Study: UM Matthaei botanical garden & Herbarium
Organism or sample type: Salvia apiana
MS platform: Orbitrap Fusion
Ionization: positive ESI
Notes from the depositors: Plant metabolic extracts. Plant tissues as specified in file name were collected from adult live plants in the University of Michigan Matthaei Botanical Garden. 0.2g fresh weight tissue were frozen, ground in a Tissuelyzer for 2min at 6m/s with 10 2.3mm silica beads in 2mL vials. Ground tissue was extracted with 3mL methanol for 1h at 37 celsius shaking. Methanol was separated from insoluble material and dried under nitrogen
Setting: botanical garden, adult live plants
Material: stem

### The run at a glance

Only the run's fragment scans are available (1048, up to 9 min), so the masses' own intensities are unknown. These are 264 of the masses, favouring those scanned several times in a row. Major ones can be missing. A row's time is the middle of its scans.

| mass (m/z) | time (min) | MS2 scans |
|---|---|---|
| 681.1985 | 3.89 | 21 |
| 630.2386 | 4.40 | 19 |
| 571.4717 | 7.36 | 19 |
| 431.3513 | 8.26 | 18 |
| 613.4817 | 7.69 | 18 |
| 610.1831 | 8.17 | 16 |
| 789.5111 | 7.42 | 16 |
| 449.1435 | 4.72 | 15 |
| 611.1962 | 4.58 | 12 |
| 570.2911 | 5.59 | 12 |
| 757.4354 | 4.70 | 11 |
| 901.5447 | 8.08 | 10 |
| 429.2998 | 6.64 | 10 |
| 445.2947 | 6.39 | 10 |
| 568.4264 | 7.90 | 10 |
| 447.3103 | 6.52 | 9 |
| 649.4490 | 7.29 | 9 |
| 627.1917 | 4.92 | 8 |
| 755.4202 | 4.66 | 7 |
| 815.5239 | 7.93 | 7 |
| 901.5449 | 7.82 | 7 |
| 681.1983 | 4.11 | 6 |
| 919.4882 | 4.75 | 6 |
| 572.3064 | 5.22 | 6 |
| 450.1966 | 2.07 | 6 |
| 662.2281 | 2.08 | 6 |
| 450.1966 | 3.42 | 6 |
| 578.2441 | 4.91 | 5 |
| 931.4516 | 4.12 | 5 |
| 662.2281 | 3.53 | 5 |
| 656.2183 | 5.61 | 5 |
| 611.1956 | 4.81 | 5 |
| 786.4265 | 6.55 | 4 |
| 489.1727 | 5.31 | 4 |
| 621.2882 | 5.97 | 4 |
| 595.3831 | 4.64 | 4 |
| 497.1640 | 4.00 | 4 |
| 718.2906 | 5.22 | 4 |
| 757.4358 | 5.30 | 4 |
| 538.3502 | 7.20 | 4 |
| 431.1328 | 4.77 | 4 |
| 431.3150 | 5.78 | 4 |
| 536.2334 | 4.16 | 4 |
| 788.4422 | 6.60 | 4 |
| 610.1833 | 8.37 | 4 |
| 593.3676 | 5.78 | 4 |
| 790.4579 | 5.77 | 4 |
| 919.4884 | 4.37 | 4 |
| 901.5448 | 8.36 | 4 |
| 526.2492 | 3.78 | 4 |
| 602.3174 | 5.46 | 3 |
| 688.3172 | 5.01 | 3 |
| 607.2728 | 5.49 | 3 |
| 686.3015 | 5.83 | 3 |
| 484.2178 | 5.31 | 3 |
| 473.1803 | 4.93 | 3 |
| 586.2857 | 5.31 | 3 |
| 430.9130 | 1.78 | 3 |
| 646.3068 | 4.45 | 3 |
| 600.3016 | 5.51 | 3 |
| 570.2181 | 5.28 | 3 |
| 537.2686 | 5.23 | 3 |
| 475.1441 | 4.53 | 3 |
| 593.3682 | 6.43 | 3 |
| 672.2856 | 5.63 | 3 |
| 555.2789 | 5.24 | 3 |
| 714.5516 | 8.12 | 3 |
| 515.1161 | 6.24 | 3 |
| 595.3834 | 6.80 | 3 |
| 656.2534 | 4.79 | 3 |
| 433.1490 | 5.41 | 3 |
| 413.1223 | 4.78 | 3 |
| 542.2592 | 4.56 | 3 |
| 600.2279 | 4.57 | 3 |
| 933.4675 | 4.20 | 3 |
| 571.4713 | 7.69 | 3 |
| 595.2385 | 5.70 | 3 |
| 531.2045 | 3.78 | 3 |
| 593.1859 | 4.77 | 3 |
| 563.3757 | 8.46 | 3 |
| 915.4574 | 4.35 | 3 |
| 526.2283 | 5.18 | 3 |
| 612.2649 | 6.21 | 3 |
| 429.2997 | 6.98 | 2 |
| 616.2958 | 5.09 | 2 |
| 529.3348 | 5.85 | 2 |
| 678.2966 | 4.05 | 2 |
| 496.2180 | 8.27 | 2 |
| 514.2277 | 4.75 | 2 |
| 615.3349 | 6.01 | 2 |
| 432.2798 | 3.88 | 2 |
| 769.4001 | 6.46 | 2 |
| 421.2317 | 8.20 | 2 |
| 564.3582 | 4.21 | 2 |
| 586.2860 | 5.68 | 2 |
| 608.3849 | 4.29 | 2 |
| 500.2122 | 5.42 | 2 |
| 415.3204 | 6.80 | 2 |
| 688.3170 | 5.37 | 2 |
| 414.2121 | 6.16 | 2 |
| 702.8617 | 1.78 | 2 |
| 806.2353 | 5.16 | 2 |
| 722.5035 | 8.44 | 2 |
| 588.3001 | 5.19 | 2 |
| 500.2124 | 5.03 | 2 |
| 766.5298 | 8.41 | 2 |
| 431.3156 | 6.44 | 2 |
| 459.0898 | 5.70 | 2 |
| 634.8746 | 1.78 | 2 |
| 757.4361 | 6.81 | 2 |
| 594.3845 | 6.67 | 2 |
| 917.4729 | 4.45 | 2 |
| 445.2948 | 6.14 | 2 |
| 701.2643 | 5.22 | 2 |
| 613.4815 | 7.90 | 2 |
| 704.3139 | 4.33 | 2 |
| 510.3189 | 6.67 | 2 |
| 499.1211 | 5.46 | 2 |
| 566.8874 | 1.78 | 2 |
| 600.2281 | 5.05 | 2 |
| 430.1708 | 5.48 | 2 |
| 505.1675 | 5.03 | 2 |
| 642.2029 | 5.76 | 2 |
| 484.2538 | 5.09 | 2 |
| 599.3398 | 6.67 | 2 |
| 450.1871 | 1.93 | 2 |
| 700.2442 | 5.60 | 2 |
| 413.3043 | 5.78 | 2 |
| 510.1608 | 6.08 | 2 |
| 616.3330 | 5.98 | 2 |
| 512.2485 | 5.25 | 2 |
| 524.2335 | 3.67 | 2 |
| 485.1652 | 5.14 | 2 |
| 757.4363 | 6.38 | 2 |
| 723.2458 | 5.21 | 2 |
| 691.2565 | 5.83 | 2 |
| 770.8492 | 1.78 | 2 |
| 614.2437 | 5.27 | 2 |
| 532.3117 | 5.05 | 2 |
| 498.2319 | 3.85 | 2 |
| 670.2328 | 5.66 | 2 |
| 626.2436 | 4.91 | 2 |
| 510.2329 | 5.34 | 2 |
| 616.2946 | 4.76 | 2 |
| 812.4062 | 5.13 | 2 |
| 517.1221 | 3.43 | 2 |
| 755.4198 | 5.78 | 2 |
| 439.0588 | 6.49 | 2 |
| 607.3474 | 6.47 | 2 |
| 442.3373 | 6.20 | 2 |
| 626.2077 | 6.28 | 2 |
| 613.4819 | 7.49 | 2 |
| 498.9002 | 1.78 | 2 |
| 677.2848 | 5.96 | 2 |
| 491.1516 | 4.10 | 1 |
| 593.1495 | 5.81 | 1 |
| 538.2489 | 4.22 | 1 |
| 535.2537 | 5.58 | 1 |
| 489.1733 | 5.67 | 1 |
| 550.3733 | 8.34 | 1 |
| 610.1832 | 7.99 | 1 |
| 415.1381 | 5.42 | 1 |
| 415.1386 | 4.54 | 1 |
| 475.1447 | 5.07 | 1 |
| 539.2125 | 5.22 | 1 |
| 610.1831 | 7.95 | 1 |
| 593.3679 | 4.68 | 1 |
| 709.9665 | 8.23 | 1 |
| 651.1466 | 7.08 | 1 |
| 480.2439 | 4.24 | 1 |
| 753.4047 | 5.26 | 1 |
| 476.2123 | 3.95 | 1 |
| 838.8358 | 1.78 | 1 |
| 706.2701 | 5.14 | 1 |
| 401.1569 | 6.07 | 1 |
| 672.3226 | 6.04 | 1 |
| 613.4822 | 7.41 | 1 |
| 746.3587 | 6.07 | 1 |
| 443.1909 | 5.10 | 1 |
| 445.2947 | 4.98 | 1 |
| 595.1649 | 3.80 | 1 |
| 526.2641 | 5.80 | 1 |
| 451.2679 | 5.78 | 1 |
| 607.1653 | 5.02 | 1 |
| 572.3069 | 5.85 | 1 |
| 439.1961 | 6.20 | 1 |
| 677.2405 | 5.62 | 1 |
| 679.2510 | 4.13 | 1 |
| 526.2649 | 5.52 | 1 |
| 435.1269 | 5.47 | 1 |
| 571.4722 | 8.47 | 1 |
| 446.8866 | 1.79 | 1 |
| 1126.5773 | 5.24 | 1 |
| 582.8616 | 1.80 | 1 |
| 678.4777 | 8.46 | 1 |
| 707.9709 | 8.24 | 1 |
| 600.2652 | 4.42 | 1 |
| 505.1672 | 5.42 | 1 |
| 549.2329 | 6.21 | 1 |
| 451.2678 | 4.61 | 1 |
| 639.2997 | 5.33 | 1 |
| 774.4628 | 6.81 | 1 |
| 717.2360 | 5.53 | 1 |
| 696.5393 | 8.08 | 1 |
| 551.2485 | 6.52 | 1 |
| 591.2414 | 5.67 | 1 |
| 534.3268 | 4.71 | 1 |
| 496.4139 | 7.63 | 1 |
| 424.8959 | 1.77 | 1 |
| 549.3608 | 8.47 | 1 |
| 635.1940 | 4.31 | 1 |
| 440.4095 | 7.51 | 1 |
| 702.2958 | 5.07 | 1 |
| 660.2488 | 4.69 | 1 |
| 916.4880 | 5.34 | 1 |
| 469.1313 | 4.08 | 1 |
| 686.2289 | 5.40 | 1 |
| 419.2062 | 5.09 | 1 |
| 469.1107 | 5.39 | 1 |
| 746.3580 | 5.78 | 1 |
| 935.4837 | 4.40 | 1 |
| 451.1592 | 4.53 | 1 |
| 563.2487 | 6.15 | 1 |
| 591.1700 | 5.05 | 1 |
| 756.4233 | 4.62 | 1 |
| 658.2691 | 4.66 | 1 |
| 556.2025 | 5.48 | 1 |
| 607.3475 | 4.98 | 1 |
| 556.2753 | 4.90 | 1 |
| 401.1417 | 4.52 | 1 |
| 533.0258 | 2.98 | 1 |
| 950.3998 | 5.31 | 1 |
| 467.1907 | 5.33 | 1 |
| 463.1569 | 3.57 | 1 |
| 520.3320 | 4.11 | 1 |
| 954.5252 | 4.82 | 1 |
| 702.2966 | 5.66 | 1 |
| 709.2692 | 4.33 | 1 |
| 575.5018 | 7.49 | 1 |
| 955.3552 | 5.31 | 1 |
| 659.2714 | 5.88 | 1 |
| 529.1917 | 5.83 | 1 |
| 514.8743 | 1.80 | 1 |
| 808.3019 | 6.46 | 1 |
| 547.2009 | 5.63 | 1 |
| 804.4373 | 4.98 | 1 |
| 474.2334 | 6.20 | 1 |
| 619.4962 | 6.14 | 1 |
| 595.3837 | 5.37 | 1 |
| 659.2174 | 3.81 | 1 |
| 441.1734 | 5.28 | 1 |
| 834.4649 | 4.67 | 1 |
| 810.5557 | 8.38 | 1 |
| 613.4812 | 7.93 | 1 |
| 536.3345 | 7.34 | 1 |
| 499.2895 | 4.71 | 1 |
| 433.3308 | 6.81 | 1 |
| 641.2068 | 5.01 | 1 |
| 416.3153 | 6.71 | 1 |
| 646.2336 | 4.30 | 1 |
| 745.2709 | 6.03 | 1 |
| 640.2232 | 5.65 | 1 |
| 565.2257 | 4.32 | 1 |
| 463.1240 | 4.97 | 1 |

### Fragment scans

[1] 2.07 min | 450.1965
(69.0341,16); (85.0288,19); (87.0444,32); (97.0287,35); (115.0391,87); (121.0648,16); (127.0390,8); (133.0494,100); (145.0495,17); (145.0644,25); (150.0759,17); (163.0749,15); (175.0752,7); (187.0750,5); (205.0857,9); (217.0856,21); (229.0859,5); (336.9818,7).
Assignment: [M+NH4]+ of C19H28O11: osmanthuside H, OCC1(O)COC(OCC2OC(OCCc3ccc(O)cc3)C(O)C(O)C2O)C1O, or an isomer much like it. Likely class: Phenols.
Assigned peaks: 69.0341 C4H5O+; 85.0288 C4H5O2+; 87.0444 C4H7O2+; 97.0287 C5H5O2+; 115.0391 C5H7O3+; 121.0648 C8H9O+; 127.0390 C6H7O3+; 133.0494 C5H9O4+; 145.0495 C6H9O4+; 145.0644 C10H9O+; 150.0759 C5H12NO4+; 163.0749 C10H11O2+; 175.0752 C11H11O2+; 187.0750 C12H11O2+; 205.0857 C12H13O3+; 217.0856 C13H13O3+; 229.0859 C14H13O3+

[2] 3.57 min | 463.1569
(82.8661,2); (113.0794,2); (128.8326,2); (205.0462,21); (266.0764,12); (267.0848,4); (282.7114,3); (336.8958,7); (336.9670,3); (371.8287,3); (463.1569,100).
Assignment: [M+Na]+ of C21H28O10; best candidate, uncertain: COc1cc(C(O)C(CO)Oc2c(OC)cc(C(O)C(O)CO)cc2OC)ccc1O. A better scan would help confirm this.
Candidates for C21H28O10 [M+Na]+, with the chance of each: COc1cc(C(O)C(CO)Oc2c(OC)cc(C(O)C(O)CO)cc2OC)ccc1O 0.58; none of these 0.42
Assigned peaks: 205.0462 C9H10NaO4+; 266.0764 C11H15NaO6+•; 463.1569 precursor

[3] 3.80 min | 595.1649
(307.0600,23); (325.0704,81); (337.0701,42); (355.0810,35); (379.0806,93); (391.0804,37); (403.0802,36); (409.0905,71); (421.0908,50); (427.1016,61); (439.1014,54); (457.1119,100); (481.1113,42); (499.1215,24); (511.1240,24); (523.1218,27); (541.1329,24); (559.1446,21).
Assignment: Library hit: Vicenin 2; C27H30O15; [M+H]+; O=c1cc(-c2ccc(O)cc2)oc2c(C3OC(CO)C(O)C(O)C3O)c(O)c(C3OC(CO)C(O)C(O)C3O)c(O)c12.
Assigned peaks: 307.0600 C18H11O5+; 325.0704 C18H13O6+; 337.0701 C19H13O6+; 355.0810 C19H15O7+; 427.1016 C22H19O9+ loss of C5H12O6; 457.1119 C23H21O10+ loss of C4H10O5; 481.1113 C25H21O10+; 499.1215 C25H23O11+; 511.1240 C26H23O11+; 523.1218 C27H23O11+; 541.1329 C27H25O12+ loss of 3 H2O; 559.1446 C27H27O13+ loss of 2 H2O

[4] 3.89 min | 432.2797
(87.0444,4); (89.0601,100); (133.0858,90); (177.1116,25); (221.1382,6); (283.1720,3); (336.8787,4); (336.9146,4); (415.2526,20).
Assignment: [M+NH4]+ of C18H38O10, probably Nonaethylene glycol, OCCOCCOCCOCCOCCOCCOCCOCCOCCO. Likely class: Organooxygen compounds.
Candidates for C18H38O10 [M+NH4]+, with the chance of each: Nonaethylene glycol, OCCOCCOCCOCCOCCOCCOCCOCCOCCO 0.88; none of these 0.12
Assigned peaks: 87.0444 C4H7O2+; 89.0601 C4H9O2+ from *CCOCCO; 133.0858 C6H13O3+ from *CCOCCOCCO; 177.1116 C8H17O4+ from *CCOCCOCCOCCO; 221.1382 C10H21O5+ from *CCOCCOCCOCCOCCO; 415.2526 C18H39O10+ loss of NH3

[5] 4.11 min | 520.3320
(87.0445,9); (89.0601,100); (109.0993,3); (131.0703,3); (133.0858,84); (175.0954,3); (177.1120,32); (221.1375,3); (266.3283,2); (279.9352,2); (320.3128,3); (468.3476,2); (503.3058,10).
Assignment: [M+NH4]+, C22H46O12, OCCOCCOCCOCCOCCOCCOCCOCCOCCOCCOCCO, undecaethylene glycol [level 2].
Assigned peaks: 87.0445 C4H7O2+; 89.0601 C4H9O2+ from *CCOCCO; 131.0703 C6H11O3+; 133.0858 C6H13O3+ from *CCOCCOCCO; 175.0954 C8H15O4+; 177.1120 C8H17O4+ from *CCOCCOCCOCCO; 221.1375 C10H21O5+ from *CCOCCOCCOCCOCCO; 503.3058 C22H47O12+ loss of NH3

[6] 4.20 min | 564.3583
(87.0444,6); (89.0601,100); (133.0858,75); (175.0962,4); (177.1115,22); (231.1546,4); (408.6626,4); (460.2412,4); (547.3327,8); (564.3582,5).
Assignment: Level 3: C24H50O13 | [M+NH4]+ | dodecaethylene glycol or isomer | OCCOCCOCCOCCOCCOCCOCCOCCOCCOCCOCCOCCO.
Assigned peaks: 87.0444 C4H7O2+; 89.0601 C4H9O2+; 133.0858 C6H13O3+; 175.0962 C8H15O4+; 177.1115 C8H17O4+; 547.3327 C24H51O13+ loss of NH3; 564.3582 precursor

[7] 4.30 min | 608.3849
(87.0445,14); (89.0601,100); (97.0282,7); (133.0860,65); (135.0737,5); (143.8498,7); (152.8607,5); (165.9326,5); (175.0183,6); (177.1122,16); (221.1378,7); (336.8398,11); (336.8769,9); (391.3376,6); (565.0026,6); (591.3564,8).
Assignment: Tentative: HO-PEG13-OH (C26H54O14, [M+NH4]+), OCCOCCOCCOCCOCCOCCOCCOCCOCCOCCOCCOCCOCCO, or a close isomer.
Assigned peaks: 87.0445 C4H7O2+; 89.0601 C4H9O2+; 133.0860 C6H13O3+; 177.1122 C8H17O4+; 221.1378 C10H21O5+

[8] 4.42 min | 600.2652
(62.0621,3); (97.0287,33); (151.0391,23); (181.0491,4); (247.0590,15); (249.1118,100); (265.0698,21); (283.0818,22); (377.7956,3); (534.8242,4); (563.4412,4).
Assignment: [M+NH4]+ of C28H38O13; a weak lead is Lyoniresinol 9'-glucoside, COc1cc(C2c3c(cc(OC)c(O)c3OC)CC(CO)C2COC2OC(CO)C(O)C(O)C2O)cc(OC)c1O or something close to it.
Candidates for C28H38O13 [M+NH4]+, with the chance of each: Lyoniresinol 9'-glucoside, COc1cc(C2c3c(cc(OC)c(O)c3OC)CC(CO)C2COC2OC(CO)C(O)C(O)C2O)cc(OC)c1O 0.20; none of these 0.80
Assigned peaks: 97.0287 C5H5O2+; 151.0391 C8H7O3+; 181.0491 C9H9O4+; 247.0590 C13H11O5+; 249.1118 C14H17O4+; 265.0698 C13H13O6+; 283.0818 C13H15O7+

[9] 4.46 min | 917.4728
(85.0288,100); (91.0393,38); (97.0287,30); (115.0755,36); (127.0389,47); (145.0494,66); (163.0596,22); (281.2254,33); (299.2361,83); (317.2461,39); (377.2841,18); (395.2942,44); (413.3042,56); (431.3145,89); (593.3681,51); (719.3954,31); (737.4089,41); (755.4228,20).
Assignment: [M+H]+ of C45H72O19; a weak lead is CC1CCC2(OC1)OC1CC3C4CCC5CC(OC6OC(CO)C(OC7OC(CO)C(OC8OC(CO)C(O)C(O)C8O)C(O)C7O)C(O)C6O)CCC5(C)C4CC(=O)C3(C)C1C2C or something close to it.
Assigned peaks: 85.0288 C4H5O2+; 91.0393 C3H7O3+; 97.0287 C5H5O2+; 115.0755 C6H11O2+; 127.0389 C6H7O3+; 145.0494 C6H9O4+; 163.0596 C6H11O5+; 281.2254 C21H29+; 299.2361 C21H31O+; 317.2461 C21H33O2+; 377.2841 C27H37O+; 395.2942 C27H39O2+; 413.3042 C27H41O3+; 431.3145 C27H43O4+; 593.3681 C33H53O9+; 737.4089 C39H61O13+ loss of C6H12O6; 755.4228 C39H63O14+ loss of C6H10O5

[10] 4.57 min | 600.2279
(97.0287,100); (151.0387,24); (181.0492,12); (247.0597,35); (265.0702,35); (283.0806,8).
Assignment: [M+NH4]+ of C27H34O14; a weak lead is COc1cc(C(=O)OCC2(O)COC(OC3C(OCCc4ccc(O)cc4)OC(CO)C(O)C3O)C2O)ccc1O or something close to it. Likely class: Tannins.
Candidates for C27H34O14 [M+NH4]+, with the chance of each: COc1cc(C(=O)OCC2(O)COC(OC3C(OCCc4ccc(O)cc4)OC(CO)C(O)C3O)C2O)ccc1O 0.34; COc1cc(C(=O)OCC2(O)COC(OCC3OC(OCCc4ccc(O)cc4)C(O)C(O)C3O)C2O)ccc1O (in silico) 0.06; none of these 0.60
Assigned peaks: 97.0287 C5H5O2+; 151.0387 C8H7O3+; 181.0492 C9H9O4+; 247.0597 C13H11O5+; 265.0702 C13H13O6+; 283.0806 C13H15O7+

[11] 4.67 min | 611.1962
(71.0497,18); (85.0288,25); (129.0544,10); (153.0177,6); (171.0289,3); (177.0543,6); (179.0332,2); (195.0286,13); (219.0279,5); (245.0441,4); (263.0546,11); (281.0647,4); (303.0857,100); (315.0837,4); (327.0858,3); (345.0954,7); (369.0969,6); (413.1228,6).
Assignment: [M+H]+ of Neohesperidin (C28H34O15); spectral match. COc1ccc(C2CC(=O)c3c(O)cc(OC4OC(CO)C(O)C(O)C4OC4OC(C)C(O)C(O)C4O)cc3O2)cc1O The spectrum does not separate it from Hesperidin (COc1ccc(C2CC(=O)c3c(O)cc(OC4OC(COC5OC(C)C(O)C(O)C5O)C(O)C(O)C4O)cc3O2)cc1O).
Assigned peaks: 71.0497 C4H7O+; 85.0288 C4H5O2+; 129.0544 C6H9O3+; 153.0177 C7H5O4+; 171.0289 C7H7O5+; 177.0543 C10H9O3+; 179.0332 C9H7O4+; 195.0286 C9H7O5+; 219.0279 C11H7O5+; 245.0441 C13H9O5+; 263.0546 C13H11O6+; 281.0647 C13H13O7+; 303.0857 C16H15O6+; 327.0858 C18H15O6+; 345.0954 C18H17O7+; 369.0969 C20H17O7+; 413.1228 C22H21O8+ loss of C6H14O7

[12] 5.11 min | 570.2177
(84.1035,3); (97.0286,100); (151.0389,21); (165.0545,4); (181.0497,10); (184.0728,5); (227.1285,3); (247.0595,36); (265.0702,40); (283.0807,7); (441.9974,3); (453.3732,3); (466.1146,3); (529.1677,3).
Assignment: [M+NH4]+ of C26H32O13; a weak lead is COc1cc(C(=O)OCC2(O)COC(OC3C(OCc4ccccc4)OC(CO)C(O)C3O)C2O)ccc1O or something close to it. Likely class: Tannins.
Assigned peaks: 97.0286 C5H5O2+; 151.0389 C8H7O3+; 181.0497 C9H9O4+; 247.0595 C13H11O5+; 265.0702 C13H13O6+; 283.0807 C13H15O7+

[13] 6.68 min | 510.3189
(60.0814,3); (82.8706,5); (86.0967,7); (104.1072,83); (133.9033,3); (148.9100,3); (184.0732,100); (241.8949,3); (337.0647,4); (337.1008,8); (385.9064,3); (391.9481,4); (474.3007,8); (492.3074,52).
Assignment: Tentatively the lipid LPC 16:1;O (C24H48NO8P, [M+H]+).
Assigned peaks: 86.0967 C5H12N+; 104.1072 C5H14NO+; 184.0732 C5H15NO4P+; 492.3074 C24H47NO7P+ loss of H2O

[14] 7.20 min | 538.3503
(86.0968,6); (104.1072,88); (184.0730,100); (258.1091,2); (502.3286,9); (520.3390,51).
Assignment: Lipid LPC 18:1;O (C26H52NO8P, [M+H]+); chains and positions are not fixed.
Assigned peaks: 86.0968 C5H12N+; 104.1072 C5H14NO+; 184.0730 C5H15NO4P+; 502.3286 C26H49NO6P+ loss of 2 H2O; 520.3390 C26H51NO7P+ loss of H2O

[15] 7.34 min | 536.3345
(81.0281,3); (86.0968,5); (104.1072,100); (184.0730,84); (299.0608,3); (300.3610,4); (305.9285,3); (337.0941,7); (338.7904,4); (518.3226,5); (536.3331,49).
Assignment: Tentatively the lipid LPC 18:2;O (C26H50NO8P, [M+H]+).
Assigned peaks: 86.0968 C5H12N+; 104.1072 C5H14NO+; 184.0730 C5H15NO4P+; 518.3226 C26H49NO7P+ loss of H2O; 536.3331 precursor

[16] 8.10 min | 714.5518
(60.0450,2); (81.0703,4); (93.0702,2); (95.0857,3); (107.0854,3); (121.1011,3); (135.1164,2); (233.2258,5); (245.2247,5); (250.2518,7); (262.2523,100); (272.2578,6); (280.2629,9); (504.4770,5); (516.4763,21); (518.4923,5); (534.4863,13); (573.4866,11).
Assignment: Tentatively the lipid HexCer 34:2;O3 (C40H75NO9, [M+H]+).
Assigned peaks: 233.2258 C17H29+; 250.2518 C17H32N+; 262.2523 C18H32N+; 272.2578 C16H34NO2+; 280.2629 C18H34NO+; 504.4770 C33H62NO2+; 516.4763 C34H62NO2+ loss of C6H14O7; 518.4923 C34H64NO2+ loss of C6H12O7; 534.4863 C34H64NO3+ loss of C6H12O6; 573.4866 C37H65O4+

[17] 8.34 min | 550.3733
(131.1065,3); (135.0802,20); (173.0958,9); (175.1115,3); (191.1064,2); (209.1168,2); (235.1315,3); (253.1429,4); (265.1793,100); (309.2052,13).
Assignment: [M+NH4]+ of C31H48O7; best candidate, uncertain: CCCCOCCOCC(O)COc1ccc(C(C)(C)c2ccc(OCC(O)COCCCC)cc2)cc1.
Candidates for C31H48O7 [M+NH4]+, with the chance of each: CCCCOCCOCC(O)COc1ccc(C(C)(C)c2ccc(OCC(O)COCCCC)cc2)cc1 0.65; CC(C)COCCOCC(O)COc1ccc(C(C)(C)c2ccc(OCC(O)COCC(C)C)cc2)cc1 (in silico) 0.03; none of these 0.32
Assigned peaks: 135.0802 C9H11O+; 173.0958 C12H13O+; 265.1793 C16H25O3+; 309.2052 C18H29O4+

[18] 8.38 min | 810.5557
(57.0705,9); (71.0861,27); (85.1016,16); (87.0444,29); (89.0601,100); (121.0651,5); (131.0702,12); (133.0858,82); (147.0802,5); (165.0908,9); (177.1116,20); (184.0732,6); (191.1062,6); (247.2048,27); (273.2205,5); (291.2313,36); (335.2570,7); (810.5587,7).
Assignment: [M+NH4]+ of C41H76O14; a weak lead is CCCCCCCCCc1ccc(OCCOCCOCCOCCOCCOCCOCCOCCOCCOCCOCCOCCOCCO)cc1 or something close to it.
Candidates for C41H76O14 [M+NH4]+, with the chance of each: CCCCCCCCCc1ccc(OCCOCCOCCOCCOCCOCCOCCOCCOCCOCCOCCOCCOCCO)cc1 0.23; CCCCCCC(C)(C)c1ccc(OCCOCCOCCOCCOCCOCCOCCOCCOCCOCCOCCOCCOCCO)cc1 0.05; CCC(C)CCC(CC)c1ccc(OCCOCCOCCOCCOCCOCCOCCOCCOCCOCCOCCOCCOCCO)cc1 0.05; CCCCCC(C)(CC)c1ccc(OCCOCCOCCOCCOCCOCCOCCOCCOCCOCCOCCOCCOCCO)cc1 0.03; none of these 0.64
Assigned peaks: 57.0705 C4H9+; 71.0861 C5H11+; 85.1016 C6H13+; 87.0444 C4H7O2+; 89.0601 C4H9O2+; 121.0651 C8H9O+; 131.0702 C6H11O3+; 133.0858 C6H13O3+; 147.0802 C10H11O+; 165.0908 C10H13O2+; 177.1116 C8H17O4+; 191.1062 C12H15O2+; 247.2048 C17H27O+; 273.2205 C19H29O+; 291.2313 C19H31O2+; 335.2570 C21H35O3+; 810.5587 precursor

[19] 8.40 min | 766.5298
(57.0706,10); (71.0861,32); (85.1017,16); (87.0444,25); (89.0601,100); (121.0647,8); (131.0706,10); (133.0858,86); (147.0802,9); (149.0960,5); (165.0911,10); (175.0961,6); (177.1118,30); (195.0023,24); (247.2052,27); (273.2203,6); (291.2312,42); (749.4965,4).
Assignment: [M+NH4]+ of C39H72O13; a weak lead is CCCCCCCCCc1ccc(OCCOCCOCCOCCOCCOCCOCCOCCOCCOCCOCCOCCO)cc1 or something close to it.
Candidates for C39H72O13 [M+NH4]+, with the chance of each: CCCCCCCCCc1ccc(OCCOCCOCCOCCOCCOCCOCCOCCOCCOCCOCCOCCO)cc1 0.33; CCCCCCC(C)(C)c1ccc(OCCOCCOCCOCCOCCOCCOCCOCCOCCOCCOCCOCCO)cc1 0.04; none of these 0.63
Assigned peaks: 57.0706 C4H9+; 71.0861 C5H11+; 85.1017 C6H13+; 87.0444 C4H7O2+; 89.0601 C4H9O2+; 121.0647 C8H9O+; 131.0706 C6H11O3+; 133.0858 C6H13O3+; 147.0802 C10H11O+; 149.0960 C10H13O+; 165.0911 C10H13O2+; 175.0961 C8H15O4+; 177.1118 C8H17O4+; 247.2052 C17H27O+; 273.2203 C19H29O+; 291.2312 C19H31O2+

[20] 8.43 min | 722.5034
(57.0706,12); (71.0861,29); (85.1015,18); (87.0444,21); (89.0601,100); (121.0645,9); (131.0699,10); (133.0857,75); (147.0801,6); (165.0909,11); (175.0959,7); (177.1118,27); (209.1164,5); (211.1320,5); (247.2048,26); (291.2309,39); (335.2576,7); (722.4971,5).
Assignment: [M+NH4]+ of C37H68O12; a weak lead is CCCCCCCCCc1ccc(OCCOCCOCCOCCOCCOCCOCCOCCOCCOCCOCCO)cc1 or something close to it.
Candidates for C37H68O12 [M+NH4]+, with the chance of each: CCCCCCCCCc1ccc(OCCOCCOCCOCCOCCOCCOCCOCCOCCOCCOCCO)cc1 0.37; CCCCCCC(C)(C)c1ccc(OCCOCCOCCOCCOCCOCCOCCOCCOCCOCCOCCO)cc1 0.11; CCC(C)CCC(CC)c1ccc(OCCOCCOCCOCCOCCOCCOCCOCCOCCOCCOCCO)cc1 0.06; none of these 0.46
Assigned peaks: 57.0706 C4H9+; 71.0861 C5H11+; 85.1015 C6H13+; 87.0444 C4H7O2+; 89.0601 C4H9O2+; 121.0645 C8H9O+; 131.0699 C6H11O3+; 133.0857 C6H13O3+; 147.0801 C10H11O+; 165.0909 C10H13O2+; 175.0959 C8H15O4+; 177.1118 C8H17O4+; 209.1164 C12H17O3+; 211.1320 C12H19O3+; 247.2048 C17H27O+; 291.2309 C19H31O2+; 335.2576 C21H35O3+; 722.4971 precursor

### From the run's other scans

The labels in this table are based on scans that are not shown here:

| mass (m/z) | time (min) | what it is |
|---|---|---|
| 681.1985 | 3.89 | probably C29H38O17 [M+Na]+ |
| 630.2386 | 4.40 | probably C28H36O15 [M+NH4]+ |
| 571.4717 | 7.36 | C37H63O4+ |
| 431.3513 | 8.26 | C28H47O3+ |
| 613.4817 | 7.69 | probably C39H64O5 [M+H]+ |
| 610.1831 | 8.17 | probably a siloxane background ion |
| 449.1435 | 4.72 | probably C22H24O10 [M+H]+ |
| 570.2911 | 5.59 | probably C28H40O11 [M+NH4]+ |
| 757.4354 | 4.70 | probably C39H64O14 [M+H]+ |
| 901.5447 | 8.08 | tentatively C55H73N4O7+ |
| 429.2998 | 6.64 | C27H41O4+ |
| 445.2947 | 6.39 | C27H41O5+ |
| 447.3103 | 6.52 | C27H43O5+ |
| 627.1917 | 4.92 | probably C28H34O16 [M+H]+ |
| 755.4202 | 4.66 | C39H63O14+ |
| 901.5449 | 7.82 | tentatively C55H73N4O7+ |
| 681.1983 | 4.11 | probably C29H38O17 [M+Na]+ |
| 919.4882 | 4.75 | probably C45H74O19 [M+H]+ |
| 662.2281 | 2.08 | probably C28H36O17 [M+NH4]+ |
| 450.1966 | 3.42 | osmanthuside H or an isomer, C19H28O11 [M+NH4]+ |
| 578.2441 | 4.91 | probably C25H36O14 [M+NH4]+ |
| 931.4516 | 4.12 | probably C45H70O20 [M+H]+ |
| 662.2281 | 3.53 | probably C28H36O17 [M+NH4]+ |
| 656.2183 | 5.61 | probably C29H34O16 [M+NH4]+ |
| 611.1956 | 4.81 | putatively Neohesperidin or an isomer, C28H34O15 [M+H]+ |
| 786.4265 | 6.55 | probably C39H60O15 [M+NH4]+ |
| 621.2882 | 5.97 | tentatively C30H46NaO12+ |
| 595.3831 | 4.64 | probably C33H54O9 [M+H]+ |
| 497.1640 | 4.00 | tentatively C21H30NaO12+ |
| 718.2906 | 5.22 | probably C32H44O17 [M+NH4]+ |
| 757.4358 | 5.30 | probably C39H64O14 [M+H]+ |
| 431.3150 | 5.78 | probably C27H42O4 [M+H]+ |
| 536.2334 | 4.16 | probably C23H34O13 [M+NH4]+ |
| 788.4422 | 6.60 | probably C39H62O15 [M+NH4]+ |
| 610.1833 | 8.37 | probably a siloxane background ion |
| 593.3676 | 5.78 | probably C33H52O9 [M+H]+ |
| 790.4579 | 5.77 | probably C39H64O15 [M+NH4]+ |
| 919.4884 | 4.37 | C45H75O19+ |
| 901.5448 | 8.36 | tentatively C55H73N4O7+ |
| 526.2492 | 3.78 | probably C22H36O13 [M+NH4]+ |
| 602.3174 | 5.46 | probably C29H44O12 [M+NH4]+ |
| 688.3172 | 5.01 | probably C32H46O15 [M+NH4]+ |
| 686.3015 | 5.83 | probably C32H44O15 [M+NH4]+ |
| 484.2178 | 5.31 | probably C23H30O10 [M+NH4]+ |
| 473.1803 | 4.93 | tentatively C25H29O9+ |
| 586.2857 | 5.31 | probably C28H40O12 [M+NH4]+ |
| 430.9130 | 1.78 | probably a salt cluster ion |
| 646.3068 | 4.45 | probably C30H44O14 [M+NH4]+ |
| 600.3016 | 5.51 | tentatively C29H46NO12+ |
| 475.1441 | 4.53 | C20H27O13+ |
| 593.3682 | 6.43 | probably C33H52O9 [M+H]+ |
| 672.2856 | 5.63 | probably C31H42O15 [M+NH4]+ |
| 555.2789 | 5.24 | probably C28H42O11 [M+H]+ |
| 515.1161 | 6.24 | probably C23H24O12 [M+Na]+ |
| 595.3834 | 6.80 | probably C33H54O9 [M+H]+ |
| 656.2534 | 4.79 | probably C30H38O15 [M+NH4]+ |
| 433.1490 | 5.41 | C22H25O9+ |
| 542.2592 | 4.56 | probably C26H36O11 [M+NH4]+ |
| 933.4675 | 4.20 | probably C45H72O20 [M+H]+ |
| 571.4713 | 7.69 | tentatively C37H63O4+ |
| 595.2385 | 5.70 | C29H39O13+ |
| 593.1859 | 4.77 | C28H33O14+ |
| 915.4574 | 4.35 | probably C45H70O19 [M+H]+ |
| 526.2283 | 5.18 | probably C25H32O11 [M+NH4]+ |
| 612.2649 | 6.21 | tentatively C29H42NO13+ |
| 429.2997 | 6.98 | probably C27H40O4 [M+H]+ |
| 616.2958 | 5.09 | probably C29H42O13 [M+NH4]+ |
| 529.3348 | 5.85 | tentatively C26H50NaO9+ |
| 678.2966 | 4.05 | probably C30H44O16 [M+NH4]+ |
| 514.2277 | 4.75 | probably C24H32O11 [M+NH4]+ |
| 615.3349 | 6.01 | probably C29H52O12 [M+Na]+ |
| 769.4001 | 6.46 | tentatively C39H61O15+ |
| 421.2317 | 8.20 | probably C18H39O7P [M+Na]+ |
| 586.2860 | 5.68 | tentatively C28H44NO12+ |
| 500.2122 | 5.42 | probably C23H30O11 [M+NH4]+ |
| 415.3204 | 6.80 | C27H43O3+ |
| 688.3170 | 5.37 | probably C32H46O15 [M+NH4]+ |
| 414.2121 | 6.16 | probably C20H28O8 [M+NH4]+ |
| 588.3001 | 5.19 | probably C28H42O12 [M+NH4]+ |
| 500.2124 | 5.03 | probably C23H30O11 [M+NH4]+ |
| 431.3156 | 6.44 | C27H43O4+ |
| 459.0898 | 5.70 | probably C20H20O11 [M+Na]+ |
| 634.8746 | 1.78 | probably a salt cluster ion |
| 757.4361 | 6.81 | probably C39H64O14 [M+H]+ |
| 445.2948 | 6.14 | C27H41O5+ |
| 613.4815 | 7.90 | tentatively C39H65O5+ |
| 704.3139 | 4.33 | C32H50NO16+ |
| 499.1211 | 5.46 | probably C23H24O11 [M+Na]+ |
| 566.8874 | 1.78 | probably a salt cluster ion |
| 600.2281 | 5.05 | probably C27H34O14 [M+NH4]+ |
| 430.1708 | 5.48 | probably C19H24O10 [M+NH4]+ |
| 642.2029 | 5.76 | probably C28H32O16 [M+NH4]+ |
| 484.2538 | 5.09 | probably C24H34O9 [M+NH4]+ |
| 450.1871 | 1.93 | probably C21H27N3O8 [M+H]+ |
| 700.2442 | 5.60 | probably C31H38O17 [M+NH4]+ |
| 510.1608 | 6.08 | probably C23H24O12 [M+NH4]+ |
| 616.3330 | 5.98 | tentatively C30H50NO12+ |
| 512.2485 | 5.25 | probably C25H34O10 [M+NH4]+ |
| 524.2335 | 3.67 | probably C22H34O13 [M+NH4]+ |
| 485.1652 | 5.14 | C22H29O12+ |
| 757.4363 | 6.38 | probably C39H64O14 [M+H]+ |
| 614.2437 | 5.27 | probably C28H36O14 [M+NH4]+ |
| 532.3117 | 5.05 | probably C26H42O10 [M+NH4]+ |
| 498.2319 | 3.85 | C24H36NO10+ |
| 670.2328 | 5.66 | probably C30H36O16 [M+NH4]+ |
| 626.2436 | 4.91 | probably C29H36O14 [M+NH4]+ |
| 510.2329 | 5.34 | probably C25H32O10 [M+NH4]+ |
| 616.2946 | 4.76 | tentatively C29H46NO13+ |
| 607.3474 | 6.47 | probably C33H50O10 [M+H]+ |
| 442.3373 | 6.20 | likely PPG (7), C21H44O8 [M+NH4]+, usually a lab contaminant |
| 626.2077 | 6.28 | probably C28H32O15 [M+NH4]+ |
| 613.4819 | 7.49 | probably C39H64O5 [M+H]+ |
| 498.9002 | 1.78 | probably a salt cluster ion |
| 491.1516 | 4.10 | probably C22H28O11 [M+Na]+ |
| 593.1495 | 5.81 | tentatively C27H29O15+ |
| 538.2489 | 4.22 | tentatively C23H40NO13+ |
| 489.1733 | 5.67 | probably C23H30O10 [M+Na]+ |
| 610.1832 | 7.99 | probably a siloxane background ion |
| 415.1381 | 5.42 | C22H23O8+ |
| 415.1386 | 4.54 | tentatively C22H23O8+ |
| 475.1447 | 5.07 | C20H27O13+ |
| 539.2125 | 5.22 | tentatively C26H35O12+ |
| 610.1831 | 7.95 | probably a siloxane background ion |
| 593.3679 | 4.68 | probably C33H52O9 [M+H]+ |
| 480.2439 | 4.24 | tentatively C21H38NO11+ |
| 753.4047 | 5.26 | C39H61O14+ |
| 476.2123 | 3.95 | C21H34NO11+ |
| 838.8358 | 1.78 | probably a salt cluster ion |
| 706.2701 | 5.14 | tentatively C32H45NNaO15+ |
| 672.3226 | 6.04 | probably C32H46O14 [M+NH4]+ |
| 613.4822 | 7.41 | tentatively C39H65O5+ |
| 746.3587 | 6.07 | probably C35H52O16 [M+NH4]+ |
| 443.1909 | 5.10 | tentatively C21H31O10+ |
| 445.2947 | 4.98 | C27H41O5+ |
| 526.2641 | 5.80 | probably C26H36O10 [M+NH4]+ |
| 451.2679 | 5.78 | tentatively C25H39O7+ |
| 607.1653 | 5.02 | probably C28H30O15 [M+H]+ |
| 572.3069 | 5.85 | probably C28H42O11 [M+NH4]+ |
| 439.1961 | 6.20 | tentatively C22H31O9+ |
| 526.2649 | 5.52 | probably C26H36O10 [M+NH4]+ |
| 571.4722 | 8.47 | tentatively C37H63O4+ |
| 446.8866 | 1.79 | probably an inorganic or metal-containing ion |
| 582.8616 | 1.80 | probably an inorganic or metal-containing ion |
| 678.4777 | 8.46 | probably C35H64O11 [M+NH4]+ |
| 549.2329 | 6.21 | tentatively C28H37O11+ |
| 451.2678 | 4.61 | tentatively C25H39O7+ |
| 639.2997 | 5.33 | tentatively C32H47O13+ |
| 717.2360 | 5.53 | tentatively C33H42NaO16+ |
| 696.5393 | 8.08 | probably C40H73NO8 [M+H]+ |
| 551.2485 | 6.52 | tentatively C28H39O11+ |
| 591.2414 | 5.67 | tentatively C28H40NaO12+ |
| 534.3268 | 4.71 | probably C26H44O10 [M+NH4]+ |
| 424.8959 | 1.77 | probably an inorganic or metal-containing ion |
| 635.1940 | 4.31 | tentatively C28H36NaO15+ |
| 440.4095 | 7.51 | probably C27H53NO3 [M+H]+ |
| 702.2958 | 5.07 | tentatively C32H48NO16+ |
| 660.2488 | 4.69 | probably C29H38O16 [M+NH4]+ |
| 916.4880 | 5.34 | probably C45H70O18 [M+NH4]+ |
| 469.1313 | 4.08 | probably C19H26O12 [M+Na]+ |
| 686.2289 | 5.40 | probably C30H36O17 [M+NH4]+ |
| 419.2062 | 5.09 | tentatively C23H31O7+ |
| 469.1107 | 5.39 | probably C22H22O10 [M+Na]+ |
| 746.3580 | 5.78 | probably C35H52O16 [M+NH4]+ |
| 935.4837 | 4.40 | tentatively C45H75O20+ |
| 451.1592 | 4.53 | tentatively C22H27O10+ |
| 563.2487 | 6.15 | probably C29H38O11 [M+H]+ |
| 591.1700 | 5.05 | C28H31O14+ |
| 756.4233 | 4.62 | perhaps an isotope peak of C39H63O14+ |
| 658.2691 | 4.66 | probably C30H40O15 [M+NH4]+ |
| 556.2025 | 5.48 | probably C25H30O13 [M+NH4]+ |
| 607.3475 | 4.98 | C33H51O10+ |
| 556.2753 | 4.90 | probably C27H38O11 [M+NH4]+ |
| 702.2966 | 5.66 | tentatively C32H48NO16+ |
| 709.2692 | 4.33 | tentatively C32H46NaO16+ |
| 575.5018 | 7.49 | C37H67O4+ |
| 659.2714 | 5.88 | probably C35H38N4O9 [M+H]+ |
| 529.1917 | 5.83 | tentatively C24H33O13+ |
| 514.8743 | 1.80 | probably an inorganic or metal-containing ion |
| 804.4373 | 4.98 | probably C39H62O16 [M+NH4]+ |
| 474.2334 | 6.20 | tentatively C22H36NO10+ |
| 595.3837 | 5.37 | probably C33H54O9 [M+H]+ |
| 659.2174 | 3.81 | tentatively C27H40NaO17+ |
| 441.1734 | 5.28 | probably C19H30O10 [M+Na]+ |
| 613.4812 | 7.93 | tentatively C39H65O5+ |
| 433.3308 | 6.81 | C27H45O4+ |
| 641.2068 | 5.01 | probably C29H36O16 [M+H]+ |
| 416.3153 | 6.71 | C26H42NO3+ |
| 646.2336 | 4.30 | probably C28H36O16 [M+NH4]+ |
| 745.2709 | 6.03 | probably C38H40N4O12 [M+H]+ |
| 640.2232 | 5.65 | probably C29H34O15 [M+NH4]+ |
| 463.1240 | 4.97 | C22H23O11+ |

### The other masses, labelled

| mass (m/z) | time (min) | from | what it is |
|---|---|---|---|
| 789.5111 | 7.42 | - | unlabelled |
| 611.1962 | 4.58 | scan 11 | putatively Neohesperidin or an isomer, C28H34O15 [M+H]+ |
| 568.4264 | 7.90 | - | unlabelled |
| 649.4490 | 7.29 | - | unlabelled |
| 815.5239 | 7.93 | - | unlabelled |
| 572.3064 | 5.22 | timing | probably [M+NH4]+ of the molecule that gives 555.2789 (C28H42O11) |
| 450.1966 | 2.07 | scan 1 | osmanthuside H or an isomer, C19H28O11 [M+NH4]+ |
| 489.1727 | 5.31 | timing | probably [M+Na]+ of the molecule that gives 484.2178 (C23H30O10) |
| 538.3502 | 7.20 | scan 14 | LPC 18:1;O, C26H52NO8P [M+H]+ |
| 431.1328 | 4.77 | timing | probably [M+H-H2O]+ of the molecule that gives 449.1435 (C22H24O10) |
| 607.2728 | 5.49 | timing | probably [M+Na]+ of the molecule that gives 602.3174 (C29H44O12) |
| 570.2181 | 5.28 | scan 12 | tentatively COc1cc(C(=O)OCC2(O)COC(OC3C(OCc4ccccc4)OC(CO)C(O)C3O)C2O)ccc1O or an isomer, C26H32O13 [M+NH4]+ |
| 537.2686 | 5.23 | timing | probably [M+H-H2O]+ of the molecule that gives 555.2789 (C28H42O11) |
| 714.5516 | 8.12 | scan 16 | tentatively HexCer 34:2;O3, C40H75NO9 [M+H]+ |
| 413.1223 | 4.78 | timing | probably [M+H-2H2O]+ of the molecule that gives 449.1435 (C22H24O10) |
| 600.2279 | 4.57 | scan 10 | tentatively COc1cc(C(=O)OCC2(O)COC(OC3C(OCCc4ccc(O)cc4)OC(CO)C(O)C3O)C2O)ccc1O or an isomer, C27H34O14 [M+NH4]+ |
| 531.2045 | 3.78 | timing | probably [M+Na]+ of the molecule that gives 526.2492 (C22H36O13) |
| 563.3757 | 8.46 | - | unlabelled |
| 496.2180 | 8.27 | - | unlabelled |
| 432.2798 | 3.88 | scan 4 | likely Nonaethylene glycol, C18H38O10 [M+NH4]+, usually a lab contaminant |
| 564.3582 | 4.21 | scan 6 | tentatively dodecaethylene glycol or an isomer, C24H50O13 [M+NH4]+, usually a lab contaminant |
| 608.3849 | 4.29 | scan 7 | tentatively HO-PEG13-OH or an isomer, C26H54O14 [M+NH4]+, usually a lab contaminant |
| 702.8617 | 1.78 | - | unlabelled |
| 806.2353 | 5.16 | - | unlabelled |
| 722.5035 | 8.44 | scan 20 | tentatively CCCCCCCCCc1ccc(OCCOCCOCCOCCOCCOCCOCCOCCOCCOCCOCCO)cc1 or an isomer, C37H68O12 [M+NH4]+, usually a lab contaminant |
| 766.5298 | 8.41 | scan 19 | tentatively CCCCCCCCCc1ccc(OCCOCCOCCOCCOCCOCCOCCOCCOCCOCCOCCOCCO)cc1 or an isomer, C39H72O13 [M+NH4]+, usually a lab contaminant |
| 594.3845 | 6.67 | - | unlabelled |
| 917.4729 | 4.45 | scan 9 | tentatively CC1CCC2(OC1)OC1CC3C4CCC5CC(OC6OC(CO)C(OC7OC(CO)C(OC8OC(CO)C(O)C(O)C8O)C(O)C7O)C(O)C6O)CCC5(C)C4CC(=O)C3(C)C1C2C or an isomer, C45H72O19 [M+H]+ |
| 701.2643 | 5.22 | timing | probably [M+H]+ of the molecule that gives 718.2906 (C32H44O17) |
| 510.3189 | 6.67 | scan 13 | tentatively LPC 16:1;O, C24H48NO8P [M+H]+ |
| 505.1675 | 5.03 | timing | probably [M+Na]+ of the molecule that gives 500.2124 (C23H30O11) |
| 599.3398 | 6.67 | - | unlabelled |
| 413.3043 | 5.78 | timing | probably [M+H-H2O]+ of the molecule that gives 431.3150 (C27H42O4) |
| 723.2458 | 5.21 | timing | probably [M+Na]+ of the molecule that gives 718.2906 (C32H44O17) |
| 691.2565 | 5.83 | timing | probably [M+Na]+ of the molecule that gives 686.3015 (C32H44O15) |
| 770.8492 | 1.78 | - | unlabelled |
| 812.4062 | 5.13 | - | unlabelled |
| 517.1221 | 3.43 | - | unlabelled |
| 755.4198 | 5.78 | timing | probably [M+H-H2O]+ of the molecule that gives 790.4579 (C39H64O15) |
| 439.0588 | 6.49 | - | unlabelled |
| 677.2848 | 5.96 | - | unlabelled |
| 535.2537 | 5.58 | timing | probably [M+H-H2O]+ of the molecule that gives 570.2911 (C28H40O11) |
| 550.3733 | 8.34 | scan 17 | tentatively CCCCOCCOCC(O)COc1ccc(C(C)(C)c2ccc(OCC(O)COCCCC)cc2)cc1, C31H48O7 [M+NH4]+, usually a lab contaminant |
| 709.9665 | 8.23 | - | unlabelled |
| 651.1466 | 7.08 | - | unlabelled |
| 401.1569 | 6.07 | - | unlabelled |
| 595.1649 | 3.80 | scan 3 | putatively Vicenin 2, C27H30O15 [M+H]+ |
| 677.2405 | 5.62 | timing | probably [M+Na]+ of the molecule that gives 672.2856 (C31H42O15) |
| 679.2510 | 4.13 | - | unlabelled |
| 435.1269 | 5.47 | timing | probably [M+Na]+ of the molecule that gives 430.1708 (C19H24O10) |
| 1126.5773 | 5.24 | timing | probably [2M+NH4]+ of the molecule that gives 555.2789 (C28H42O11) |
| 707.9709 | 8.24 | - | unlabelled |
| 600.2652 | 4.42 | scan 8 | tentatively Lyoniresinol 9'-glucoside or an isomer, C28H38O13 [M+NH4]+ |
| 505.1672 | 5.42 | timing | probably [M+Na]+ of the molecule that gives 500.2122 (C23H30O11) |
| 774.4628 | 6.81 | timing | probably [M+NH4]+ of the molecule that gives 757.4361 (C39H64O14) |
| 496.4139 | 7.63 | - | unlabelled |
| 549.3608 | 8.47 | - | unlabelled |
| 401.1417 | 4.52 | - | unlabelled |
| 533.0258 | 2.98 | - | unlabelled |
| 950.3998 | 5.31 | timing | probably [2M+NH4]+ of the molecule that gives 484.2178 (C23H30O10) |
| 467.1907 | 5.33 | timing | probably [M+H]+ of the molecule that gives 484.2178 (C23H30O10) |
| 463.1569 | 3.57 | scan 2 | tentatively COc1cc(C(O)C(CO)Oc2c(OC)cc(C(O)C(O)CO)cc2OC)ccc1O, C21H28O10 [M+Na]+ |
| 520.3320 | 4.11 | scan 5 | putatively undecaethylene glycol, C22H46O12 [M+NH4]+, usually a lab contaminant |
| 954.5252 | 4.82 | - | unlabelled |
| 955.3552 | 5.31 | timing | probably [2M+Na]+ of the molecule that gives 484.2178 (C23H30O10) |
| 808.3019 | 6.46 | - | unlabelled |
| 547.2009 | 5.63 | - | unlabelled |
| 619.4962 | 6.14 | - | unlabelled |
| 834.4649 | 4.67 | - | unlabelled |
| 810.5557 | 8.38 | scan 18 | tentatively CCCCCCCCCc1ccc(OCCOCCOCCOCCOCCOCCOCCOCCOCCOCCOCCOCCOCCO)cc1 or an isomer, C41H76O14 [M+NH4]+, usually a lab contaminant |
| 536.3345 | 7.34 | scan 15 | tentatively LPC 18:2;O, C26H50NO8P [M+H]+ |
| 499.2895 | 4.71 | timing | probably [M+H-H2O]+ of the molecule that gives 534.3268 (C26H44O10) |
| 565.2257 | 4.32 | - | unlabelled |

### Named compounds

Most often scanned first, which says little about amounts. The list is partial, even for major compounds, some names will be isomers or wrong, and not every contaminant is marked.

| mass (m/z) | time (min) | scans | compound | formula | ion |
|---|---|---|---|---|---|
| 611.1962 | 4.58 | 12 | putatively Neohesperidin or an isomer | C28H34O15 | [M+H]+ |
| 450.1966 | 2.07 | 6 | osmanthuside H or an isomer | C19H28O11 | [M+NH4]+ |
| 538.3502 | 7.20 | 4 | LPC 18:1;O | C26H52NO8P | [M+H]+ |
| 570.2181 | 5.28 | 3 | tentatively COc1cc(C(=O)OCC2(O)COC(OC3C(OCc4ccccc4)OC(CO)C(O)C3O)C2O)ccc1O or an isomer | C26H32O13 | [M+NH4]+ |
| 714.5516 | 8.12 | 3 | tentatively HexCer 34:2;O3 | C40H75NO9 | [M+H]+ |
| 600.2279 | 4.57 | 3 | tentatively COc1cc(C(=O)OCC2(O)COC(OC3C(OCCc4ccc(O)cc4)OC(CO)C(O)C3O)C2O)ccc1O or an isomer | C27H34O14 | [M+NH4]+ |
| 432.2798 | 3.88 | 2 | likely Nonaethylene glycol, usually a lab contaminant | C18H38O10 | [M+NH4]+ |
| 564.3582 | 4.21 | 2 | tentatively dodecaethylene glycol or an isomer, usually a lab contaminant | C24H50O13 | [M+NH4]+ |
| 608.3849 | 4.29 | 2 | tentatively HO-PEG13-OH or an isomer, usually a lab contaminant | C26H54O14 | [M+NH4]+ |
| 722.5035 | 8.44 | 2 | tentatively CCCCCCCCCc1ccc(OCCOCCOCCOCCOCCOCCOCCOCCOCCOCCOCCO)cc1 or an isomer, usually a lab contaminant | C37H68O12 | [M+NH4]+ |
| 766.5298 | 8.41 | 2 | tentatively CCCCCCCCCc1ccc(OCCOCCOCCOCCOCCOCCOCCOCCOCCOCCOCCOCCO)cc1 or an isomer, usually a lab contaminant | C39H72O13 | [M+NH4]+ |
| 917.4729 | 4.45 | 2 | tentatively CC1CCC2(OC1)OC1CC3C4CCC5CC(OC6OC(CO)C(OC7OC(CO)C(OC8OC(CO)C(O)C(O)C8O)C(O)C7O)C(O)C6O)CCC5(C)C4CC(=O)C3(C)C1C2C or an isomer | C45H72O19 | [M+H]+ |
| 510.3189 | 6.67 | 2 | tentatively LPC 16:1;O | C24H48NO8P | [M+H]+ |
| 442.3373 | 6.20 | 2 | likely PPG (7), usually a lab contaminant | C21H44O8 | [M+NH4]+ |
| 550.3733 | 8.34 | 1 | tentatively CCCCOCCOCC(O)COc1ccc(C(C)(C)c2ccc(OCC(O)COCCCC)cc2)cc1, usually a lab contaminant | C31H48O7 | [M+NH4]+ |
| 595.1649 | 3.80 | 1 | putatively Vicenin 2 | C27H30O15 | [M+H]+ |
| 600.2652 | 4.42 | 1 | tentatively Lyoniresinol 9'-glucoside or an isomer | C28H38O13 | [M+NH4]+ |
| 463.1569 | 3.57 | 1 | tentatively COc1cc(C(O)C(CO)Oc2c(OC)cc(C(O)C(O)CO)cc2OC)ccc1O | C21H28O10 | [M+Na]+ |
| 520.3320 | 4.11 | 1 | putatively undecaethylene glycol, usually a lab contaminant | C22H46O12 | [M+NH4]+ |
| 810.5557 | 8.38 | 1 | tentatively CCCCCCCCCc1ccc(OCCOCCOCCOCCOCCOCCOCCOCCOCCOCCOCCOCCOCCO)cc1 or an isomer, usually a lab contaminant | C41H76O14 | [M+NH4]+ |
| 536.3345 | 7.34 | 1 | tentatively LPC 18:2;O | C26H50NO8P | [M+H]+ |